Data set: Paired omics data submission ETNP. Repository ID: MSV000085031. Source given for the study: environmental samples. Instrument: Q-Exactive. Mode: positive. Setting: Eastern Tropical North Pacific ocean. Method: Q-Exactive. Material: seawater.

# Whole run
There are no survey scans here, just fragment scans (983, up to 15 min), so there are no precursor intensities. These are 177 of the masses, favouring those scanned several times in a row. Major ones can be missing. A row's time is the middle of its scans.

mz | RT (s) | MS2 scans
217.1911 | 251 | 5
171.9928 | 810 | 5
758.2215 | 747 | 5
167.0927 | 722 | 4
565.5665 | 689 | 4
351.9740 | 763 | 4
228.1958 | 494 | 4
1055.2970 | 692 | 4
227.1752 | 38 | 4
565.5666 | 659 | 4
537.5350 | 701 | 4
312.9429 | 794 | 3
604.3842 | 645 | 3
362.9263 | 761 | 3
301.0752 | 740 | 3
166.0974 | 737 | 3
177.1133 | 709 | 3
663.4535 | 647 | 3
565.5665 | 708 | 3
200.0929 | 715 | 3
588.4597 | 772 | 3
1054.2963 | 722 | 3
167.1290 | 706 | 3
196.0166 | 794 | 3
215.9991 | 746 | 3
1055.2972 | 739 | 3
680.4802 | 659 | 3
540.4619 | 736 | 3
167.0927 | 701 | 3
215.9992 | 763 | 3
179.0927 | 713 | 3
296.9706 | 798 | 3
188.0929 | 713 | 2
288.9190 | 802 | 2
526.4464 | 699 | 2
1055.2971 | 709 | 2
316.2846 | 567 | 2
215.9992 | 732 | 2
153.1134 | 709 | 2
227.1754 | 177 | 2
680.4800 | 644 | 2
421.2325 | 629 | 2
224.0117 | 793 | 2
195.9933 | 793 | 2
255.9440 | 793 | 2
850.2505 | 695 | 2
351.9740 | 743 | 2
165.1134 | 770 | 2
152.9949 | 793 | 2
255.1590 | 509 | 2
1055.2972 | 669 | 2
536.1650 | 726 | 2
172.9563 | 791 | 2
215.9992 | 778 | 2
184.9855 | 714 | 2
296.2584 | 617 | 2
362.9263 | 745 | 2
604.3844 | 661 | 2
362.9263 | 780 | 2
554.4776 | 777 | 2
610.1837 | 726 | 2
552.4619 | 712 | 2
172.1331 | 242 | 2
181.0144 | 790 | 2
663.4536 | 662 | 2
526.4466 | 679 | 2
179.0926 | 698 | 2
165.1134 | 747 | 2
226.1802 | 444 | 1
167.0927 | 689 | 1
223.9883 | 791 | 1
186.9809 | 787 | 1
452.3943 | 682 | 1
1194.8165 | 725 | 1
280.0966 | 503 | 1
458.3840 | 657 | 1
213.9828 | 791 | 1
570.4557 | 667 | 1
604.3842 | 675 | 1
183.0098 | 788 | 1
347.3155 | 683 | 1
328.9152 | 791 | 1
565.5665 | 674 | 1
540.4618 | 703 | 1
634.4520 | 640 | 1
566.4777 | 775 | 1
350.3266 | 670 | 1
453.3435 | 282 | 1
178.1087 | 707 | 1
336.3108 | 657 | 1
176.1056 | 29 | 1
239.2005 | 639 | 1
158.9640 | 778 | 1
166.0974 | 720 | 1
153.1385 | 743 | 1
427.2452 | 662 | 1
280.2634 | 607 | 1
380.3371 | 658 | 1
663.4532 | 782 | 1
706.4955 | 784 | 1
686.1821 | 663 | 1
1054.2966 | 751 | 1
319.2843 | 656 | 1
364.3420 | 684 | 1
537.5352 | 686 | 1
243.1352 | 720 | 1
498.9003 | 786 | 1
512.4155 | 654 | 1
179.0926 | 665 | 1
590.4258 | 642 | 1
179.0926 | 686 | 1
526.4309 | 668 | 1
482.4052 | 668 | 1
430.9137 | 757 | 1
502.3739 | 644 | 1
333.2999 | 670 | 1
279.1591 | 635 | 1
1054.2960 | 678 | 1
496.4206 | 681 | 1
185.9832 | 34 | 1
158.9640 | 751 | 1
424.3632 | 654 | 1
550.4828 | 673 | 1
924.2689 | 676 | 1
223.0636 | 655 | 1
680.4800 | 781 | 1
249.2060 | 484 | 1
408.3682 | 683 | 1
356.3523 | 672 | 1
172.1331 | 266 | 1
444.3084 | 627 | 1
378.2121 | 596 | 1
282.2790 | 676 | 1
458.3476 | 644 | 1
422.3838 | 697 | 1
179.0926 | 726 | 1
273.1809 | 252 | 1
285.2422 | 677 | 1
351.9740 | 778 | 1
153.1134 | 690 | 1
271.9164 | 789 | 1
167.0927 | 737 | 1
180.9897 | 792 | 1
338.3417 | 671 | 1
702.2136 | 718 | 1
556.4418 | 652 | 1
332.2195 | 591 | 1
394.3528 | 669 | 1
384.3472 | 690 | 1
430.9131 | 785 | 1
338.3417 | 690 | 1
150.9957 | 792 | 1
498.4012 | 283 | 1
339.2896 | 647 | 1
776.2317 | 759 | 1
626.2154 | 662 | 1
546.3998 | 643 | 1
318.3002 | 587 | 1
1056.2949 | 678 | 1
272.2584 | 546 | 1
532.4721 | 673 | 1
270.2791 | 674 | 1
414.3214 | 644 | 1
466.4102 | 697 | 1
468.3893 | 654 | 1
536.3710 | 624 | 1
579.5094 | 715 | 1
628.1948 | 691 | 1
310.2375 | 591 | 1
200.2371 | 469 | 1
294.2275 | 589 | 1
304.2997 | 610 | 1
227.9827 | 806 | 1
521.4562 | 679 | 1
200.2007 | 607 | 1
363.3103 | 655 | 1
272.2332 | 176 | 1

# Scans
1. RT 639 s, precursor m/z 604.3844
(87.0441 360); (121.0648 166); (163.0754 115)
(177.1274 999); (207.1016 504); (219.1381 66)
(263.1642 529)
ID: [M+NH4]+ of C34H50O8, probably Cc1cc(CCC(=O)OCCOCCOCCOC(=O)CCc2cc(C)c(O)c(C(C)(C)C)c2)cc(C(C)(C)C)c1O. (p = 0.85). Likely class: Benzene and substituted derivatives.
Ranked candidates for C34H50O8 [M+NH4]+: 85% Cc1cc(CCC(=O)OCCOCCOCCOC(=O)CCc2cc(C)c(O)c(C(C)(C)C)c2)cc(C(C)(C)C)c1O; 15% something else
Fragment ions: m/z 87.0441 C4H7O2+; m/z 121.0648 C8H9O+; m/z 163.0754 C10H11O2+; m/z 177.1274 C12H17O+ (*Cc1cc(C)c(O)c(C(C)(C)C)c1); m/z 207.1016 C12H15O3+; m/z 219.1381 C14H19O2+ (*C(=O)CCc1cc(C)c(O)c(C(C)(C)C)c1); m/z 263.1642 C16H23O3+ (*CCOC(=O)CCc1cc(C)c(O)c(C(C)(C)C)c1)

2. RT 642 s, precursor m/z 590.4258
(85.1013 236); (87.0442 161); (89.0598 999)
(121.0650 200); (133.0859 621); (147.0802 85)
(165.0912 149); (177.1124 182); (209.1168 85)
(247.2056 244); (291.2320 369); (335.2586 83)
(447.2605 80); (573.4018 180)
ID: [M+NH4]+ of C31H56O9; a weak lead is CCCCCCCCCc1ccc(OCCOCCOCCOCCOCCOCCOCCOCCO)cc1 or something close to it. (p = 0.52). Likely class: Phenol ethers.
Ranked candidates for C31H56O9 [M+NH4]+: 30% CCCCCCCCCc1ccc(OCCOCCOCCOCCOCCOCCOCCOCCO)cc1; 20% CCCCCCC(C)(C)c1ccc(OCCOCCOCCOCCOCCOCCOCCOCCO)cc1; 50% something else
Fragment ions: m/z 85.1013 C6H13+; m/z 87.0442 C4H7O2+; m/z 121.0650 C8H9O+; m/z 147.0802 C10H11O+; m/z 165.0912 C10H13O2+; m/z 209.1168 C12H17O3+; m/z 247.2056 C17H27O+; m/z 291.2320 C19H31O2+

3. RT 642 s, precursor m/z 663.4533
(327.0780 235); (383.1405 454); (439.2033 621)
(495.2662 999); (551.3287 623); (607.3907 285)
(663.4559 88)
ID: [M+H]+ of Tris(2,4-di-tert-butylphenyl)phosphate (C42H63O4P); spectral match. CC(C)(C)c1ccc(OP(=O)(Oc2ccc(C(C)(C)C)cc2C(C)(C)C)Oc2ccc(C(C)(C)C)cc2C(C)(C)C)c(C(C)(C)C)c1. Belongs to Organic acids and derivatives / Organic phosphoric acids and derivatives.
Fragment ions: m/z 383.1405 C22H24O4P+; m/z 439.2033 C26H32O4P+; m/z 495.2662 C30H40O4P+; m/z 551.3287 C34H48O4P+; m/z 607.3907 C38H56O4P+ loss of C4H8; m/z 663.4559 C42H64O4P+ (precursor)

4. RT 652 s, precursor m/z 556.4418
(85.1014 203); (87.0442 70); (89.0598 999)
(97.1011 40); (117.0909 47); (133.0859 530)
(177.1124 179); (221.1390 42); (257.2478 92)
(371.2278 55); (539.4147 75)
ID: [M+NH4]+ of C28H58O9; a weak lead is Octaethylene glycol monododecyl ether, CCCCCCCCCCCCOCCOCCOCCOCCOCCOCCOCCOCCO or something close to it. (p = 0.58). Likely class: Organooxygen compounds.
Fragment ions: m/z 85.1014 C6H13+; m/z 87.0442 C4H7O2+; m/z 89.0598 C4H9O2+; m/z 97.1011 C7H13+; m/z 117.0909 C6H13O2+; m/z 133.0859 C6H13O3+; m/z 177.1124 C8H17O4+; m/z 221.1390 C10H21O5+; m/z 257.2478 C16H33O2+; m/z 371.2278 C16H35O9+; m/z 539.4147 C28H59O9+ loss of NH3

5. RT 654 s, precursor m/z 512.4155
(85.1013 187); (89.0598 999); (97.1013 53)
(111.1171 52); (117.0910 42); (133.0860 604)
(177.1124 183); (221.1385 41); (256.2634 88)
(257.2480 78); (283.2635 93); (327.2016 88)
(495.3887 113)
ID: [M+NH4]+ of C26H54O8; a weak lead is Dodecylheptaglycol, CCCCCCCCCCCCOCCOCCOCCOCCOCCOCCOCCO or something close to it. (p = 0.70). Likely class: Organooxygen compounds.
Fragment ions: m/z 85.1013 C6H13+; m/z 89.0598 C4H9O2+; m/z 97.1013 C7H13+; m/z 111.1171 C8H15+; m/z 117.0910 C6H13O2+; m/z 133.0860 C6H13O3+; m/z 177.1124 C8H17O4+; m/z 221.1385 C10H21O5+; m/z 256.2634 C16H34NO+; m/z 257.2480 C16H33O2+; m/z 327.2016 C14H31O8+; m/z 495.3887 C26H55O8+ loss of NH3

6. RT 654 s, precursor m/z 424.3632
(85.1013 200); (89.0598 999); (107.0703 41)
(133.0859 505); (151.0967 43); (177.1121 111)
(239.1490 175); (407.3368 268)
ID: [M+NH4]+ of C22H46O6; probably Laureth-5, CCCCCCCCCCCCOCCOCCOCCOCCOCCO or a near isomer. (p = 0.82). Likely class: Organooxygen compounds.
Fragment ions: m/z 85.1013 C6H13+; m/z 107.0703 C4H11O3+; m/z 151.0967 C6H15O4+; m/z 239.1490 C10H23O6+; m/z 407.3368 C22H47O6+ loss of NH3

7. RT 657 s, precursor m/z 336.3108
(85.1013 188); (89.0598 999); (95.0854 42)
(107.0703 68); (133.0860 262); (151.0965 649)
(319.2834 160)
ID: [M+NH4]+ of C18H38O4; probably Triethylene Glycol Monododecyl Ether, CCCCCCCCCCCCOCCOCCOCCO or a near isomer. (p = 0.72). Likely class: Organooxygen compounds.
Fragment ions: m/z 85.1013 C6H13+; m/z 95.0854 C7H11+; m/z 107.0703 C4H11O3+; m/z 151.0965 C6H15O4+

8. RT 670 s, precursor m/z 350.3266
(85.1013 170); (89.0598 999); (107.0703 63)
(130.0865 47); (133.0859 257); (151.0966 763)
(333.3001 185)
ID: [M+NH4]+ of C19H40O4; a weak lead is 2-[2-(2-tridecoxyethoxy)ethoxy]ethanol, CCCCCCCCCCCCCOCCOCCOCCO or something close to it. (p = 0.56). Likely class: Organooxygen compounds.
Fragment ions: m/z 85.1013 C6H13+; m/z 107.0703 C4H11O3+; m/z 151.0966 C6H15O4+; m/z 333.3001 C19H41O4+ loss of NH3

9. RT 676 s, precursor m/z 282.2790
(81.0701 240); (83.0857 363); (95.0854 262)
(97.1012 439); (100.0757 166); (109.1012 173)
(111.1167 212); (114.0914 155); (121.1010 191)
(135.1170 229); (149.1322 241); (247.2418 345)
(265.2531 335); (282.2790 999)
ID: FA 18:1 amide, C18H35NO, [M+H]+ (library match). The chain is known only by its carbons and double bonds. Class: fatty acid amide.
Fragment ions: m/z 81.0701 C6H9+; m/z 83.0857 C6H11+; m/z 95.0854 C7H11+; m/z 97.1012 C7H13+; m/z 100.0757 C5H10NO+; m/z 109.1012 C8H13+; m/z 111.1167 C8H15+; m/z 114.0914 C6H12NO+; m/z 121.1010 C9H13+; m/z 135.1170 C10H15+; m/z 149.1322 C11H17+; m/z 247.2418 C18H31+ loss of H2O + NH3; m/z 265.2531 C18H33O+ loss of NH3; m/z 282.2790 C18H36NO+ (precursor)

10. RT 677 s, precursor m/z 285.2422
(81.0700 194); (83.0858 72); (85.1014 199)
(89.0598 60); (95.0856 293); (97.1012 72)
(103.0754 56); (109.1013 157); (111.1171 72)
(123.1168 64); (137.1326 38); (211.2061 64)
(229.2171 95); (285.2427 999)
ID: A weak lead: MG 14:0, C17H34O4, [M+H-H2O]+. (p = 0.68).
Fragment ions: m/z 81.0700 C6H9+; m/z 83.0858 C6H11+; m/z 85.1014 C6H13+; m/z 95.0856 C7H11+; m/z 97.1012 C7H13+; m/z 103.0754 C5H11O2+; m/z 109.1013 C8H13+; m/z 111.1171 C8H15+; m/z 123.1168 C9H15+; m/z 137.1326 C10H17+; m/z 211.2061 C14H27O+ loss of C3H6O2; m/z 229.2171 C14H29O2+ loss of C3H4O; m/z 285.2427 C17H33O3+ (precursor)

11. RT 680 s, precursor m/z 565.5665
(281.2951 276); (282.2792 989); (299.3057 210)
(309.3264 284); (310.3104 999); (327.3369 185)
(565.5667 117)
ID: [M+H]+ of C36H72N2O2; probably N-[2-(hexadecanoylamino)ethyl]octadecanamide, CCCCCCCCCCCCCCCCCC(=O)NCCNC(=O)CCCCCCCCCCCCCCC or a near isomer. (p = 0.73). Likely class: Fatty Acyls.
Fragment ions: m/z 281.2951 C18H37N2+; m/z 282.2792 C18H36NO+; m/z 299.3057 C18H39N2O+; m/z 309.3264 C20H41N2+; m/z 310.3104 C20H40NO+; m/z 327.3369 C20H43N2O+; m/z 565.5667 C36H73N2O2+ (precursor)

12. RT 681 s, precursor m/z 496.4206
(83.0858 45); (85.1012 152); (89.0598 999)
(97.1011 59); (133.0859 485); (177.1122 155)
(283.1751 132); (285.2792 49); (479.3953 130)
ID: [M+NH4]+ of C26H54O7; a weak lead is 3,6,9,12,15,18-Hexaoxadotriacontan-1-ol, CCCCCCCCCCCCCCOCCOCCOCCOCCOCCOCCO or something close to it. (p = 0.59). Likely class: Organooxygen compounds.
Fragment ions: m/z 83.0858 C6H11+; m/z 85.1012 C6H13+; m/z 97.1011 C7H13+; m/z 283.1751 C12H27O7+; m/z 479.3953 C26H55O7+ loss of NH3

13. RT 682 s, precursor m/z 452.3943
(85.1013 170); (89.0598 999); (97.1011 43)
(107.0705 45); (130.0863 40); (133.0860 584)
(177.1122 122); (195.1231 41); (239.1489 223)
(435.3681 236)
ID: [M+NH4]+ of C24H50O6; probably CCCCCCCCCCCCCCOCCOCCOCCOCCOCCO or a near isomer. (p = 0.73). Likely class: Organooxygen compounds.
Fragment ions: m/z 85.1013 C6H13+; m/z 97.1011 C7H13+; m/z 107.0705 C4H11O3+; m/z 195.1231 C8H19O5+; m/z 239.1489 C10H23O6+; m/z 435.3681 C24H51O6+ loss of NH3

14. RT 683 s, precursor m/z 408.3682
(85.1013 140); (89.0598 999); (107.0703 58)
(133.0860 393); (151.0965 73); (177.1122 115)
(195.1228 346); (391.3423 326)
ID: [M+NH4]+ of C22H46O5; a weak lead is 2-[2-[2-(2-tetradecoxyethoxy)ethoxy]ethoxy]ethanol, CCCCCCCCCCCCCCOCCOCCOCCOCCO or something close to it. (p = 0.68). Likely class: Organooxygen compounds.
Fragment ions: m/z 85.1013 C6H13+; m/z 107.0703 C4H11O3+; m/z 151.0965 C6H15O4+; m/z 195.1228 C8H19O5+; m/z 391.3423 C22H47O5+ loss of NH3

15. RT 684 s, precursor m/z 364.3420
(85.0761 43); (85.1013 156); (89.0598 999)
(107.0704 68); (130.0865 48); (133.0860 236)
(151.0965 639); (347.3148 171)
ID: [M+NH4]+ of C20H42O4; a weak lead is 2-[2-(2-tetradecoxyethoxy)ethoxy]ethanol, CCCCCCCCCCCCCCOCCOCCOCCO or something close to it. (p = 0.60). Likely class: Organooxygen compounds.
Fragment ions: m/z 85.1013 C6H13+; m/z 107.0704 C4H11O3+; m/z 151.0965 C6H15O4+; m/z 347.3148 C20H43O4+ loss of NH3

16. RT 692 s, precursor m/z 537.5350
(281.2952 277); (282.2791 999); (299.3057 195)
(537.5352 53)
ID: [M+H]+ of C34H68N2O2; probably N-[2-(hexadecanoylamino)ethyl]hexadecanamide, CCCCCCCCCCCCCCCC(=O)NCCNC(=O)CCCCCCCCCCCCCCC or a near isomer. (p = 0.73). Likely class: Fatty Acyls.
Fragment ions: m/z 281.2952 C18H37N2+; m/z 282.2791 C18H36NO+; m/z 299.3057 C18H39N2O+; m/z 537.5352 C34H69N2O2+ (precursor)

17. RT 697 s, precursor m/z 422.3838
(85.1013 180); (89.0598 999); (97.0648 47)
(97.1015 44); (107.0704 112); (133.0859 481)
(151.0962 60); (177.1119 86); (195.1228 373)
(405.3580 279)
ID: [M+NH4]+ of C23H48O5; a weak lead is 2-[2-[2-(2-pentadecoxyethoxy)ethoxy]ethoxy]ethanol, CCCCCCCCCCCCCCCOCCOCCOCCOCCO or something close to it. (p = 0.52). Likely class: Organooxygen compounds.
Fragment ions: m/z 85.1013 C6H13+; m/z 97.0648 C6H9O+; m/z 97.1015 C7H13+; m/z 107.0704 C4H11O3+; m/z 151.0962 C6H15O4+; m/z 195.1228 C8H19O5+; m/z 405.3580 C23H49O5+ loss of NH3

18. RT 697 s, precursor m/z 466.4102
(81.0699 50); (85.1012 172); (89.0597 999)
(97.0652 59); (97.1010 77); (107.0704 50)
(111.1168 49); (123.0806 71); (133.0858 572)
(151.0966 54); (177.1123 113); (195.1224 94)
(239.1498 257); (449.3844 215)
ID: [M+NH4]+ of C25H52O6; a weak lead is CCCCCCCCCCCCCCCOCCOCCOCCOCCOCCO or something close to it. (p = 0.53). Likely class: Organooxygen compounds.
Fragment ions: m/z 81.0699 C6H9+; m/z 85.1012 C6H13+; m/z 97.0652 C6H9O+; m/z 97.1010 C7H13+; m/z 107.0704 C4H11O3+; m/z 111.1168 C8H15+; m/z 123.0806 C8H11O+; m/z 151.0966 C6H15O4+; m/z 195.1224 C8H19O5+; m/z 239.1498 C10H23O6+; m/z 449.3844 C25H53O6+ loss of NH3

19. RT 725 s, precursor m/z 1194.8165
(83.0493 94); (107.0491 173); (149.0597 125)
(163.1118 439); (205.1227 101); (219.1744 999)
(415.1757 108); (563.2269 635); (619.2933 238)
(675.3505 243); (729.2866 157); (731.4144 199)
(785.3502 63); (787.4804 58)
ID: [M+NH4]+ of C73H108O12, probably Antioxidant 1010, CC(C)(C)c1cc(CCC(=O)OCC(COC(=O)CCc2cc(C(C)(C)C)c(O)c(C(C)(C)C)c2)(COC(=O)CCc2cc(C(C)(C)C)c(O)c(C(C)(C)C)c2)COC(=O)CCc2cc(C(C)(C)C)c(O)c(C(C)(C)C)c2)cc(C(C)(C)C)c1O. (p = 0.85).
Ranked candidates for C73H108O12 [M+NH4]+: 85% Antioxidant 1010, CC(C)(C)c1cc(CCC(=O)OCC(COC(=O)CCc2cc(C(C)(C)C)c(O)c(C(C)(C)C)c2)(COC(=O)CCc2cc(C(C)(C)C)c(O)c(C(C)(C)C)c2)COC(=O)CCc2cc(C(C)(C)C)c(O)c(C(C)(C)C)c2)cc(C(C)(C)C)c1O; 15% something else
Fragment ions: m/z 83.0493 C5H7O+; m/z 107.0491 C7H7O+ hydroxybenzyl; m/z 149.0597 C9H9O2+; m/z 163.1118 C11H15O+; m/z 205.1227 C13H17O2+; m/z 219.1744 C15H23O+ (*Cc1cc(C(C)(C)C)c(O)c(C(C)(C)C)c1); m/z 415.1757 C23H27O7+; m/z 731.4144 C44H59O9+

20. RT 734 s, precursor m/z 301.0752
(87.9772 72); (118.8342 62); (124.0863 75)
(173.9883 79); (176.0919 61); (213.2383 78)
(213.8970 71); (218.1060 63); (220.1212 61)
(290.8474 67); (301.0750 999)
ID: [M+H]+ of C14H12N4O2S; best candidate, uncertain: Sulfaquinoxaline, Nc1ccc(S(=O)(=O)Nc2cnc3ccccc3n2)cc1.

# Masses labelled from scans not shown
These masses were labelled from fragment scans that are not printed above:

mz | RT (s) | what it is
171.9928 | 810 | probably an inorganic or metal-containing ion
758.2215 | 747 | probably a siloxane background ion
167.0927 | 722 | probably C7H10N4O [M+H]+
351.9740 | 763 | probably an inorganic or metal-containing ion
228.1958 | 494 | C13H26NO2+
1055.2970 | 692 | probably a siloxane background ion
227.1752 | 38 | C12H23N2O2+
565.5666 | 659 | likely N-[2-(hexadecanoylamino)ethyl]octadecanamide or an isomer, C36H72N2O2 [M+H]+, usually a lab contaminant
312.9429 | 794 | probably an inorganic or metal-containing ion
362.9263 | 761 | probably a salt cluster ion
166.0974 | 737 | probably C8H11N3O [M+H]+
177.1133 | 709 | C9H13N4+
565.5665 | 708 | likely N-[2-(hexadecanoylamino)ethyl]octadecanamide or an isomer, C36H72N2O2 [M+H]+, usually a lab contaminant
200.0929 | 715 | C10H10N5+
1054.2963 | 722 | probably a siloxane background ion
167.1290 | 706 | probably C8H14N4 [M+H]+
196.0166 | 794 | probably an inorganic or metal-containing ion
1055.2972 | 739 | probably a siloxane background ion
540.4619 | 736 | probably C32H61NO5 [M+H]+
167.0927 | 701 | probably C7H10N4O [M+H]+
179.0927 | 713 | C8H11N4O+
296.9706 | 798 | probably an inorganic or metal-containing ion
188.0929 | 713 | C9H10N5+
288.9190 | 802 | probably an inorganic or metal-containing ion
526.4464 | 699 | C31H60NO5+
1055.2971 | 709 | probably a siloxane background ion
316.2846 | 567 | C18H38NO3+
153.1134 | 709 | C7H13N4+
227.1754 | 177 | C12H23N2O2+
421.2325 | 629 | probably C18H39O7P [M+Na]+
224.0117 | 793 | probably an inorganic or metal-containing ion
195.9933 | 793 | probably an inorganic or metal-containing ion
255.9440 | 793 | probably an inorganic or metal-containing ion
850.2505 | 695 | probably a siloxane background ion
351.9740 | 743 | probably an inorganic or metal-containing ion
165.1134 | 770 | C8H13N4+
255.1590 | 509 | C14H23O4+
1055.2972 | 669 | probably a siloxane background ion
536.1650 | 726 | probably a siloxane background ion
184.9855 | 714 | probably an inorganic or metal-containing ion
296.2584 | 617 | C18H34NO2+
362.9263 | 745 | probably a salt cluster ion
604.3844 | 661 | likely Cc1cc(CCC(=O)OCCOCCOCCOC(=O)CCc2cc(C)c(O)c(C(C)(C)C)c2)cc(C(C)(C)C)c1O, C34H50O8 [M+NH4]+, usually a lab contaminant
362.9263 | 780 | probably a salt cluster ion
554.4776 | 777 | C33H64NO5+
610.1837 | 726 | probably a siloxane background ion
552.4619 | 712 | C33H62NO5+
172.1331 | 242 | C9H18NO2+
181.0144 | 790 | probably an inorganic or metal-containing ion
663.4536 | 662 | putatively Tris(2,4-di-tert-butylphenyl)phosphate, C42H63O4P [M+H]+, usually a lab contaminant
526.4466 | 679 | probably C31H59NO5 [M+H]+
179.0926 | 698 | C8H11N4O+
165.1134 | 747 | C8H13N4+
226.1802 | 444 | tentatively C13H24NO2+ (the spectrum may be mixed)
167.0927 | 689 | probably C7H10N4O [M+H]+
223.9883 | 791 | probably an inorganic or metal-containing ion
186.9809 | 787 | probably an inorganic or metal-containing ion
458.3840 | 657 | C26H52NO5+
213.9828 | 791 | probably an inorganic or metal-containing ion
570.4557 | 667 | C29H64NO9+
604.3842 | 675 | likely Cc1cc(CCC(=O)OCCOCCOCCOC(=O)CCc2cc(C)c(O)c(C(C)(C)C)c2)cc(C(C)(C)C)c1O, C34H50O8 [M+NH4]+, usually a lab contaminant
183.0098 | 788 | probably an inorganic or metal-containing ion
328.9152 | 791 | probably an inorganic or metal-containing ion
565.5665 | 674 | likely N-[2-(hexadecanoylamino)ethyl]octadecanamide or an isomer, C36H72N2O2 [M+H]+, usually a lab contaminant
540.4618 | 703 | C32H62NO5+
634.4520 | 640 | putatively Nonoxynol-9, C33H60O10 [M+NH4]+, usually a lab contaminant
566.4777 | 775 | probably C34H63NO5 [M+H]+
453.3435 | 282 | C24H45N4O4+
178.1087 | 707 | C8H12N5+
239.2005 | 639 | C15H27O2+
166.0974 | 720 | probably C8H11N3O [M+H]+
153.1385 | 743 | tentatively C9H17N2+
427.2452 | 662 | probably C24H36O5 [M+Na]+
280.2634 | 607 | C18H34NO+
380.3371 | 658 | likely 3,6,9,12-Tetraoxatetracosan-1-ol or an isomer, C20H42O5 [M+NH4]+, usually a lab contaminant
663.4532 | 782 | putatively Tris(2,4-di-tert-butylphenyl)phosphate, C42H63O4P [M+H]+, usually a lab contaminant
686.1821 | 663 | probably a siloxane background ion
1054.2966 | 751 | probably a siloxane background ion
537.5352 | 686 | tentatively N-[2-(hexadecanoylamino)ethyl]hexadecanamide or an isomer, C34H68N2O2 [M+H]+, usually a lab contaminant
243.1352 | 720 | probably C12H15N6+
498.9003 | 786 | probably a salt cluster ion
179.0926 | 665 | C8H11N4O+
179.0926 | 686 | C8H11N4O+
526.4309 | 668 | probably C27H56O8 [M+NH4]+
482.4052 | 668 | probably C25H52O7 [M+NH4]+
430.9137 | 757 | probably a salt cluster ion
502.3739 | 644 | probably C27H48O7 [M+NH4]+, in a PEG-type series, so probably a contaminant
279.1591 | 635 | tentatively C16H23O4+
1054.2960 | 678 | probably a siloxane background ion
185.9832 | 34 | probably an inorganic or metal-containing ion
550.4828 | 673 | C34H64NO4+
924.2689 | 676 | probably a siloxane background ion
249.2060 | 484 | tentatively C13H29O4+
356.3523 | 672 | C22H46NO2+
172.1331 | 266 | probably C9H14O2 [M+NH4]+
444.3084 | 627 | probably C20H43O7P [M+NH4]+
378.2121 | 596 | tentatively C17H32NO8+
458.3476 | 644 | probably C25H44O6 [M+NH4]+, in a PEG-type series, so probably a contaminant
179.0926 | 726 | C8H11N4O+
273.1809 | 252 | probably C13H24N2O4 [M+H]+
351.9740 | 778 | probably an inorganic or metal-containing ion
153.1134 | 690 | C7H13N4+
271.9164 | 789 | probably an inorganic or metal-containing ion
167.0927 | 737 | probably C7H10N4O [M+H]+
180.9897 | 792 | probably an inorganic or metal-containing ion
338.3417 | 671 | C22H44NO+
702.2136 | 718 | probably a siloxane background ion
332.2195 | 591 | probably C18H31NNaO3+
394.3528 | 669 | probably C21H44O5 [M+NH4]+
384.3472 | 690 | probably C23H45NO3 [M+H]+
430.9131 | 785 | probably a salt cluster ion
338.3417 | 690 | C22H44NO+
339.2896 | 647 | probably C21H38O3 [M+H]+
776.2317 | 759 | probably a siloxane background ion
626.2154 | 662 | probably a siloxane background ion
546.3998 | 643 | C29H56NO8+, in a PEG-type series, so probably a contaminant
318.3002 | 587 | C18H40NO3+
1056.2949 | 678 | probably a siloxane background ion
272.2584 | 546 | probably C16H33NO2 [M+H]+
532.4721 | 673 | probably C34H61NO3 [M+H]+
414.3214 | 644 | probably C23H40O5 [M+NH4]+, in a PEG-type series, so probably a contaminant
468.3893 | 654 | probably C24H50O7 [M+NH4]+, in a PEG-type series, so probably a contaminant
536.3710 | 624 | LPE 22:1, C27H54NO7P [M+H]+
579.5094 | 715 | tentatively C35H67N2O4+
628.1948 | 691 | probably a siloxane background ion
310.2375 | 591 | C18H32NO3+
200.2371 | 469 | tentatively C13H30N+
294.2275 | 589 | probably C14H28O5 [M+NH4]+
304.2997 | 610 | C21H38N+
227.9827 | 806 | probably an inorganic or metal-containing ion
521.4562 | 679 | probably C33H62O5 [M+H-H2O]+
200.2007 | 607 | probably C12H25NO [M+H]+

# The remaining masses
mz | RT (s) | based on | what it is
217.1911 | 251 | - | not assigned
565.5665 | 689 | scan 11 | likely N-[2-(hexadecanoylamino)ethyl]octadecanamide or an isomer, C36H72N2O2 [M+H]+, usually a lab contaminant
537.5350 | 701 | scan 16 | likely N-[2-(hexadecanoylamino)ethyl]hexadecanamide or an isomer, C34H68N2O2 [M+H]+, usually a lab contaminant
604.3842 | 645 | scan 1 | likely Cc1cc(CCC(=O)OCCOCCOCCOC(=O)CCc2cc(C)c(O)c(C(C)(C)C)c2)cc(C(C)(C)C)c1O, C34H50O8 [M+NH4]+, usually a lab contaminant
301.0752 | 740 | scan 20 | tentatively Sulfaquinoxaline, C14H12N4O2S [M+H]+, often an added standard
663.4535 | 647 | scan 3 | putatively Tris(2,4-di-tert-butylphenyl)phosphate, C42H63O4P [M+H]+, usually a lab contaminant
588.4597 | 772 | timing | probably [M+Na]+ of the molecule that gives 566.4777 (C34H63NO5)
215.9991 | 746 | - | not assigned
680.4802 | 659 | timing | probably [M+NH4]+ of the molecule that gives 663.4536 (putatively Tris(2,4-di-tert-butylphenyl)phosphate), usually a lab contaminant
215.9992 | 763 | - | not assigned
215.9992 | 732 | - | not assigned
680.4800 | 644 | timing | probably [M+NH4]+ of the molecule that gives 663.4535 (putatively Tris(2,4-di-tert-butylphenyl)phosphate), usually a lab contaminant
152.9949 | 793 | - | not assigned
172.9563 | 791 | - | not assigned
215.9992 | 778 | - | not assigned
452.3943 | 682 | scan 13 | likely CCCCCCCCCCCCCCOCCOCCOCCOCCOCCO or an isomer, C24H50O6 [M+NH4]+, usually a lab contaminant
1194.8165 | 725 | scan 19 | likely Antioxidant 1010, C73H108O12 [M+NH4]+, usually a lab contaminant
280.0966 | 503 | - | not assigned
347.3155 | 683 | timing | probably [M+H]+ of the molecule that gives 364.3420 (tentatively 2-[2-(2-tetradecoxyethoxy)ethoxy]ethanol or an isomer), usually a lab contaminant
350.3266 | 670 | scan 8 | tentatively 2-[2-(2-tridecoxyethoxy)ethoxy]ethanol or an isomer, C19H40O4 [M+NH4]+, usually a lab contaminant
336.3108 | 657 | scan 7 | likely Triethylene Glycol Monododecyl Ether or an isomer, C18H38O4 [M+NH4]+, usually a lab contaminant
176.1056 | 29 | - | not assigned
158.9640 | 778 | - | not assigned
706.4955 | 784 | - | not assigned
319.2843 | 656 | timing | probably [M+H]+ of the molecule that gives 336.3108 (likely Triethylene Glycol Monododecyl Ether or an isomer), usually a lab contaminant
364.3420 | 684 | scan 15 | tentatively 2-[2-(2-tetradecoxyethoxy)ethoxy]ethanol or an isomer, C20H42O4 [M+NH4]+, usually a lab contaminant
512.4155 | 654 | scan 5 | tentatively Dodecylheptaglycol or an isomer, C26H54O8 [M+NH4]+, usually a lab contaminant
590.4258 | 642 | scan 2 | tentatively CCCCCCCCCc1ccc(OCCOCCOCCOCCOCCOCCOCCOCCO)cc1 or an isomer, C31H56O9 [M+NH4]+, usually a lab contaminant
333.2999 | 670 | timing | probably [M+H]+ of the molecule that gives 350.3266 (tentatively 2-[2-(2-tridecoxyethoxy)ethoxy]ethanol or an isomer), usually a lab contaminant
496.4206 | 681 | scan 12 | tentatively 3,6,9,12,15,18-Hexaoxadotriacontan-1-ol or an isomer, C26H54O7 [M+NH4]+, usually a lab contaminant
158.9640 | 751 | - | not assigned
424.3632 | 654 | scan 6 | likely Laureth-5 or an isomer, C22H46O6 [M+NH4]+, usually a lab contaminant
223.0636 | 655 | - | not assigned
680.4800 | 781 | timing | probably [M+NH4]+ of the molecule that gives 663.4532 (putatively Tris(2,4-di-tert-butylphenyl)phosphate), usually a lab contaminant
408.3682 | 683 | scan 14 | tentatively 2-[2-[2-(2-tetradecoxyethoxy)ethoxy]ethoxy]ethanol or an isomer, C22H46O5 [M+NH4]+, usually a lab contaminant
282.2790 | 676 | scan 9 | putatively FA 18:1 amide, C18H35NO [M+H]+, usually a lab contaminant
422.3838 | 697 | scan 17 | tentatively 2-[2-[2-(2-pentadecoxyethoxy)ethoxy]ethoxy]ethanol or an isomer, C23H48O5 [M+NH4]+, usually a lab contaminant
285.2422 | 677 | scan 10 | tentatively MG 14:0, C17H34O4 [M+H-H2O]+
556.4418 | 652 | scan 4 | tentatively Octaethylene glycol monododecyl ether or an isomer, C28H58O9 [M+NH4]+, usually a lab contaminant
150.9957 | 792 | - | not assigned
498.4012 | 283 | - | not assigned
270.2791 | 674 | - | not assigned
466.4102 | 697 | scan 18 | tentatively CCCCCCCCCCCCCCCOCCOCCOCCOCCOCCO or an isomer, C25H52O6 [M+NH4]+, usually a lab contaminant
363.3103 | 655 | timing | probably [M+H]+ of the molecule that gives 380.3371 (likely 3,6,9,12-Tetraoxatetracosan-1-ol or an isomer), usually a lab contaminant
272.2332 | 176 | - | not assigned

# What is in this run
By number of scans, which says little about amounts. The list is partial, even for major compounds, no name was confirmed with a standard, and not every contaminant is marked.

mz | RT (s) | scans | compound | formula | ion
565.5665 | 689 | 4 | likely N-[2-(hexadecanoylamino)ethyl]octadecanamide or an isomer, usually a lab contaminant | C36H72N2O2 | [M+H]+
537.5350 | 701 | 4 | likely N-[2-(hexadecanoylamino)ethyl]hexadecanamide or an isomer, usually a lab contaminant | C34H68N2O2 | [M+H]+
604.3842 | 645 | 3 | likely Cc1cc(CCC(=O)OCCOCCOCCOC(=O)CCc2cc(C)c(O)c(C(C)(C)C)c2)cc(C(C)(C)C)c1O, usually a lab contaminant | C34H50O8 | [M+NH4]+
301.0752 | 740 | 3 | tentatively Sulfaquinoxaline, often an added standard | C14H12N4O2S | [M+H]+
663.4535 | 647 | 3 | putatively Tris(2,4-di-tert-butylphenyl)phosphate, usually a lab contaminant | C42H63O4P | [M+H]+
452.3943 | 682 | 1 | likely CCCCCCCCCCCCCCOCCOCCOCCOCCOCCO or an isomer, usually a lab contaminant | C24H50O6 | [M+NH4]+
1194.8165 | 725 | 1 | likely Antioxidant 1010, usually a lab contaminant | C73H108O12 | [M+NH4]+
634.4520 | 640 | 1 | putatively Nonoxynol-9, usually a lab contaminant | C33H60O10 | [M+NH4]+
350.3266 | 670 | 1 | tentatively 2-[2-(2-tridecoxyethoxy)ethoxy]ethanol or an isomer, usually a lab contaminant | C19H40O4 | [M+NH4]+
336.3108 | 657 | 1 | likely Triethylene Glycol Monododecyl Ether or an isomer, usually a lab contaminant | C18H38O4 | [M+NH4]+
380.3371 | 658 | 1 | likely 3,6,9,12-Tetraoxatetracosan-1-ol or an isomer, usually a lab contaminant | C20H42O5 | [M+NH4]+
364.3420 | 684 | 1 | tentatively 2-[2-(2-tetradecoxyethoxy)ethoxy]ethanol or an isomer, usually a lab contaminant | C20H42O4 | [M+NH4]+
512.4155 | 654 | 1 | tentatively Dodecylheptaglycol or an isomer, usually a lab contaminant | C26H54O8 | [M+NH4]+
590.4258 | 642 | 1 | tentatively CCCCCCCCCc1ccc(OCCOCCOCCOCCOCCOCCOCCOCCO)cc1 or an isomer, usually a lab contaminant | C31H56O9 | [M+NH4]+
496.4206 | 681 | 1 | tentatively 3,6,9,12,15,18-Hexaoxadotriacontan-1-ol or an isomer, usually a lab contaminant | C26H54O7 | [M+NH4]+
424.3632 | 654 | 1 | likely Laureth-5 or an isomer, usually a lab contaminant | C22H46O6 | [M+NH4]+
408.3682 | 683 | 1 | tentatively 2-[2-[2-(2-tetradecoxyethoxy)ethoxy]ethoxy]ethanol or an isomer, usually a lab contaminant | C22H46O5 | [M+NH4]+
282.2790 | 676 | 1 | putatively FA 18:1 amide, usually a lab contaminant | C18H35NO | [M+H]+
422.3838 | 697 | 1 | tentatively 2-[2-[2-(2-pentadecoxyethoxy)ethoxy]ethoxy]ethanol or an isomer, usually a lab contaminant | C23H48O5 | [M+NH4]+
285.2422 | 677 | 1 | tentatively MG 14:0 | C17H34O4 | [M+H-H2O]+
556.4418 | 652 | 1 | tentatively Octaethylene glycol monododecyl ether or an isomer, usually a lab contaminant | C28H58O9 | [M+NH4]+
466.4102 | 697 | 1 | tentatively CCCCCCCCCCCCCCCOCCOCCOCCOCCOCCO or an isomer, usually a lab contaminant | C25H52O6 | [M+NH4]+
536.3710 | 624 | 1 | LPE 22:1 | C27H54NO7P | [M+H]+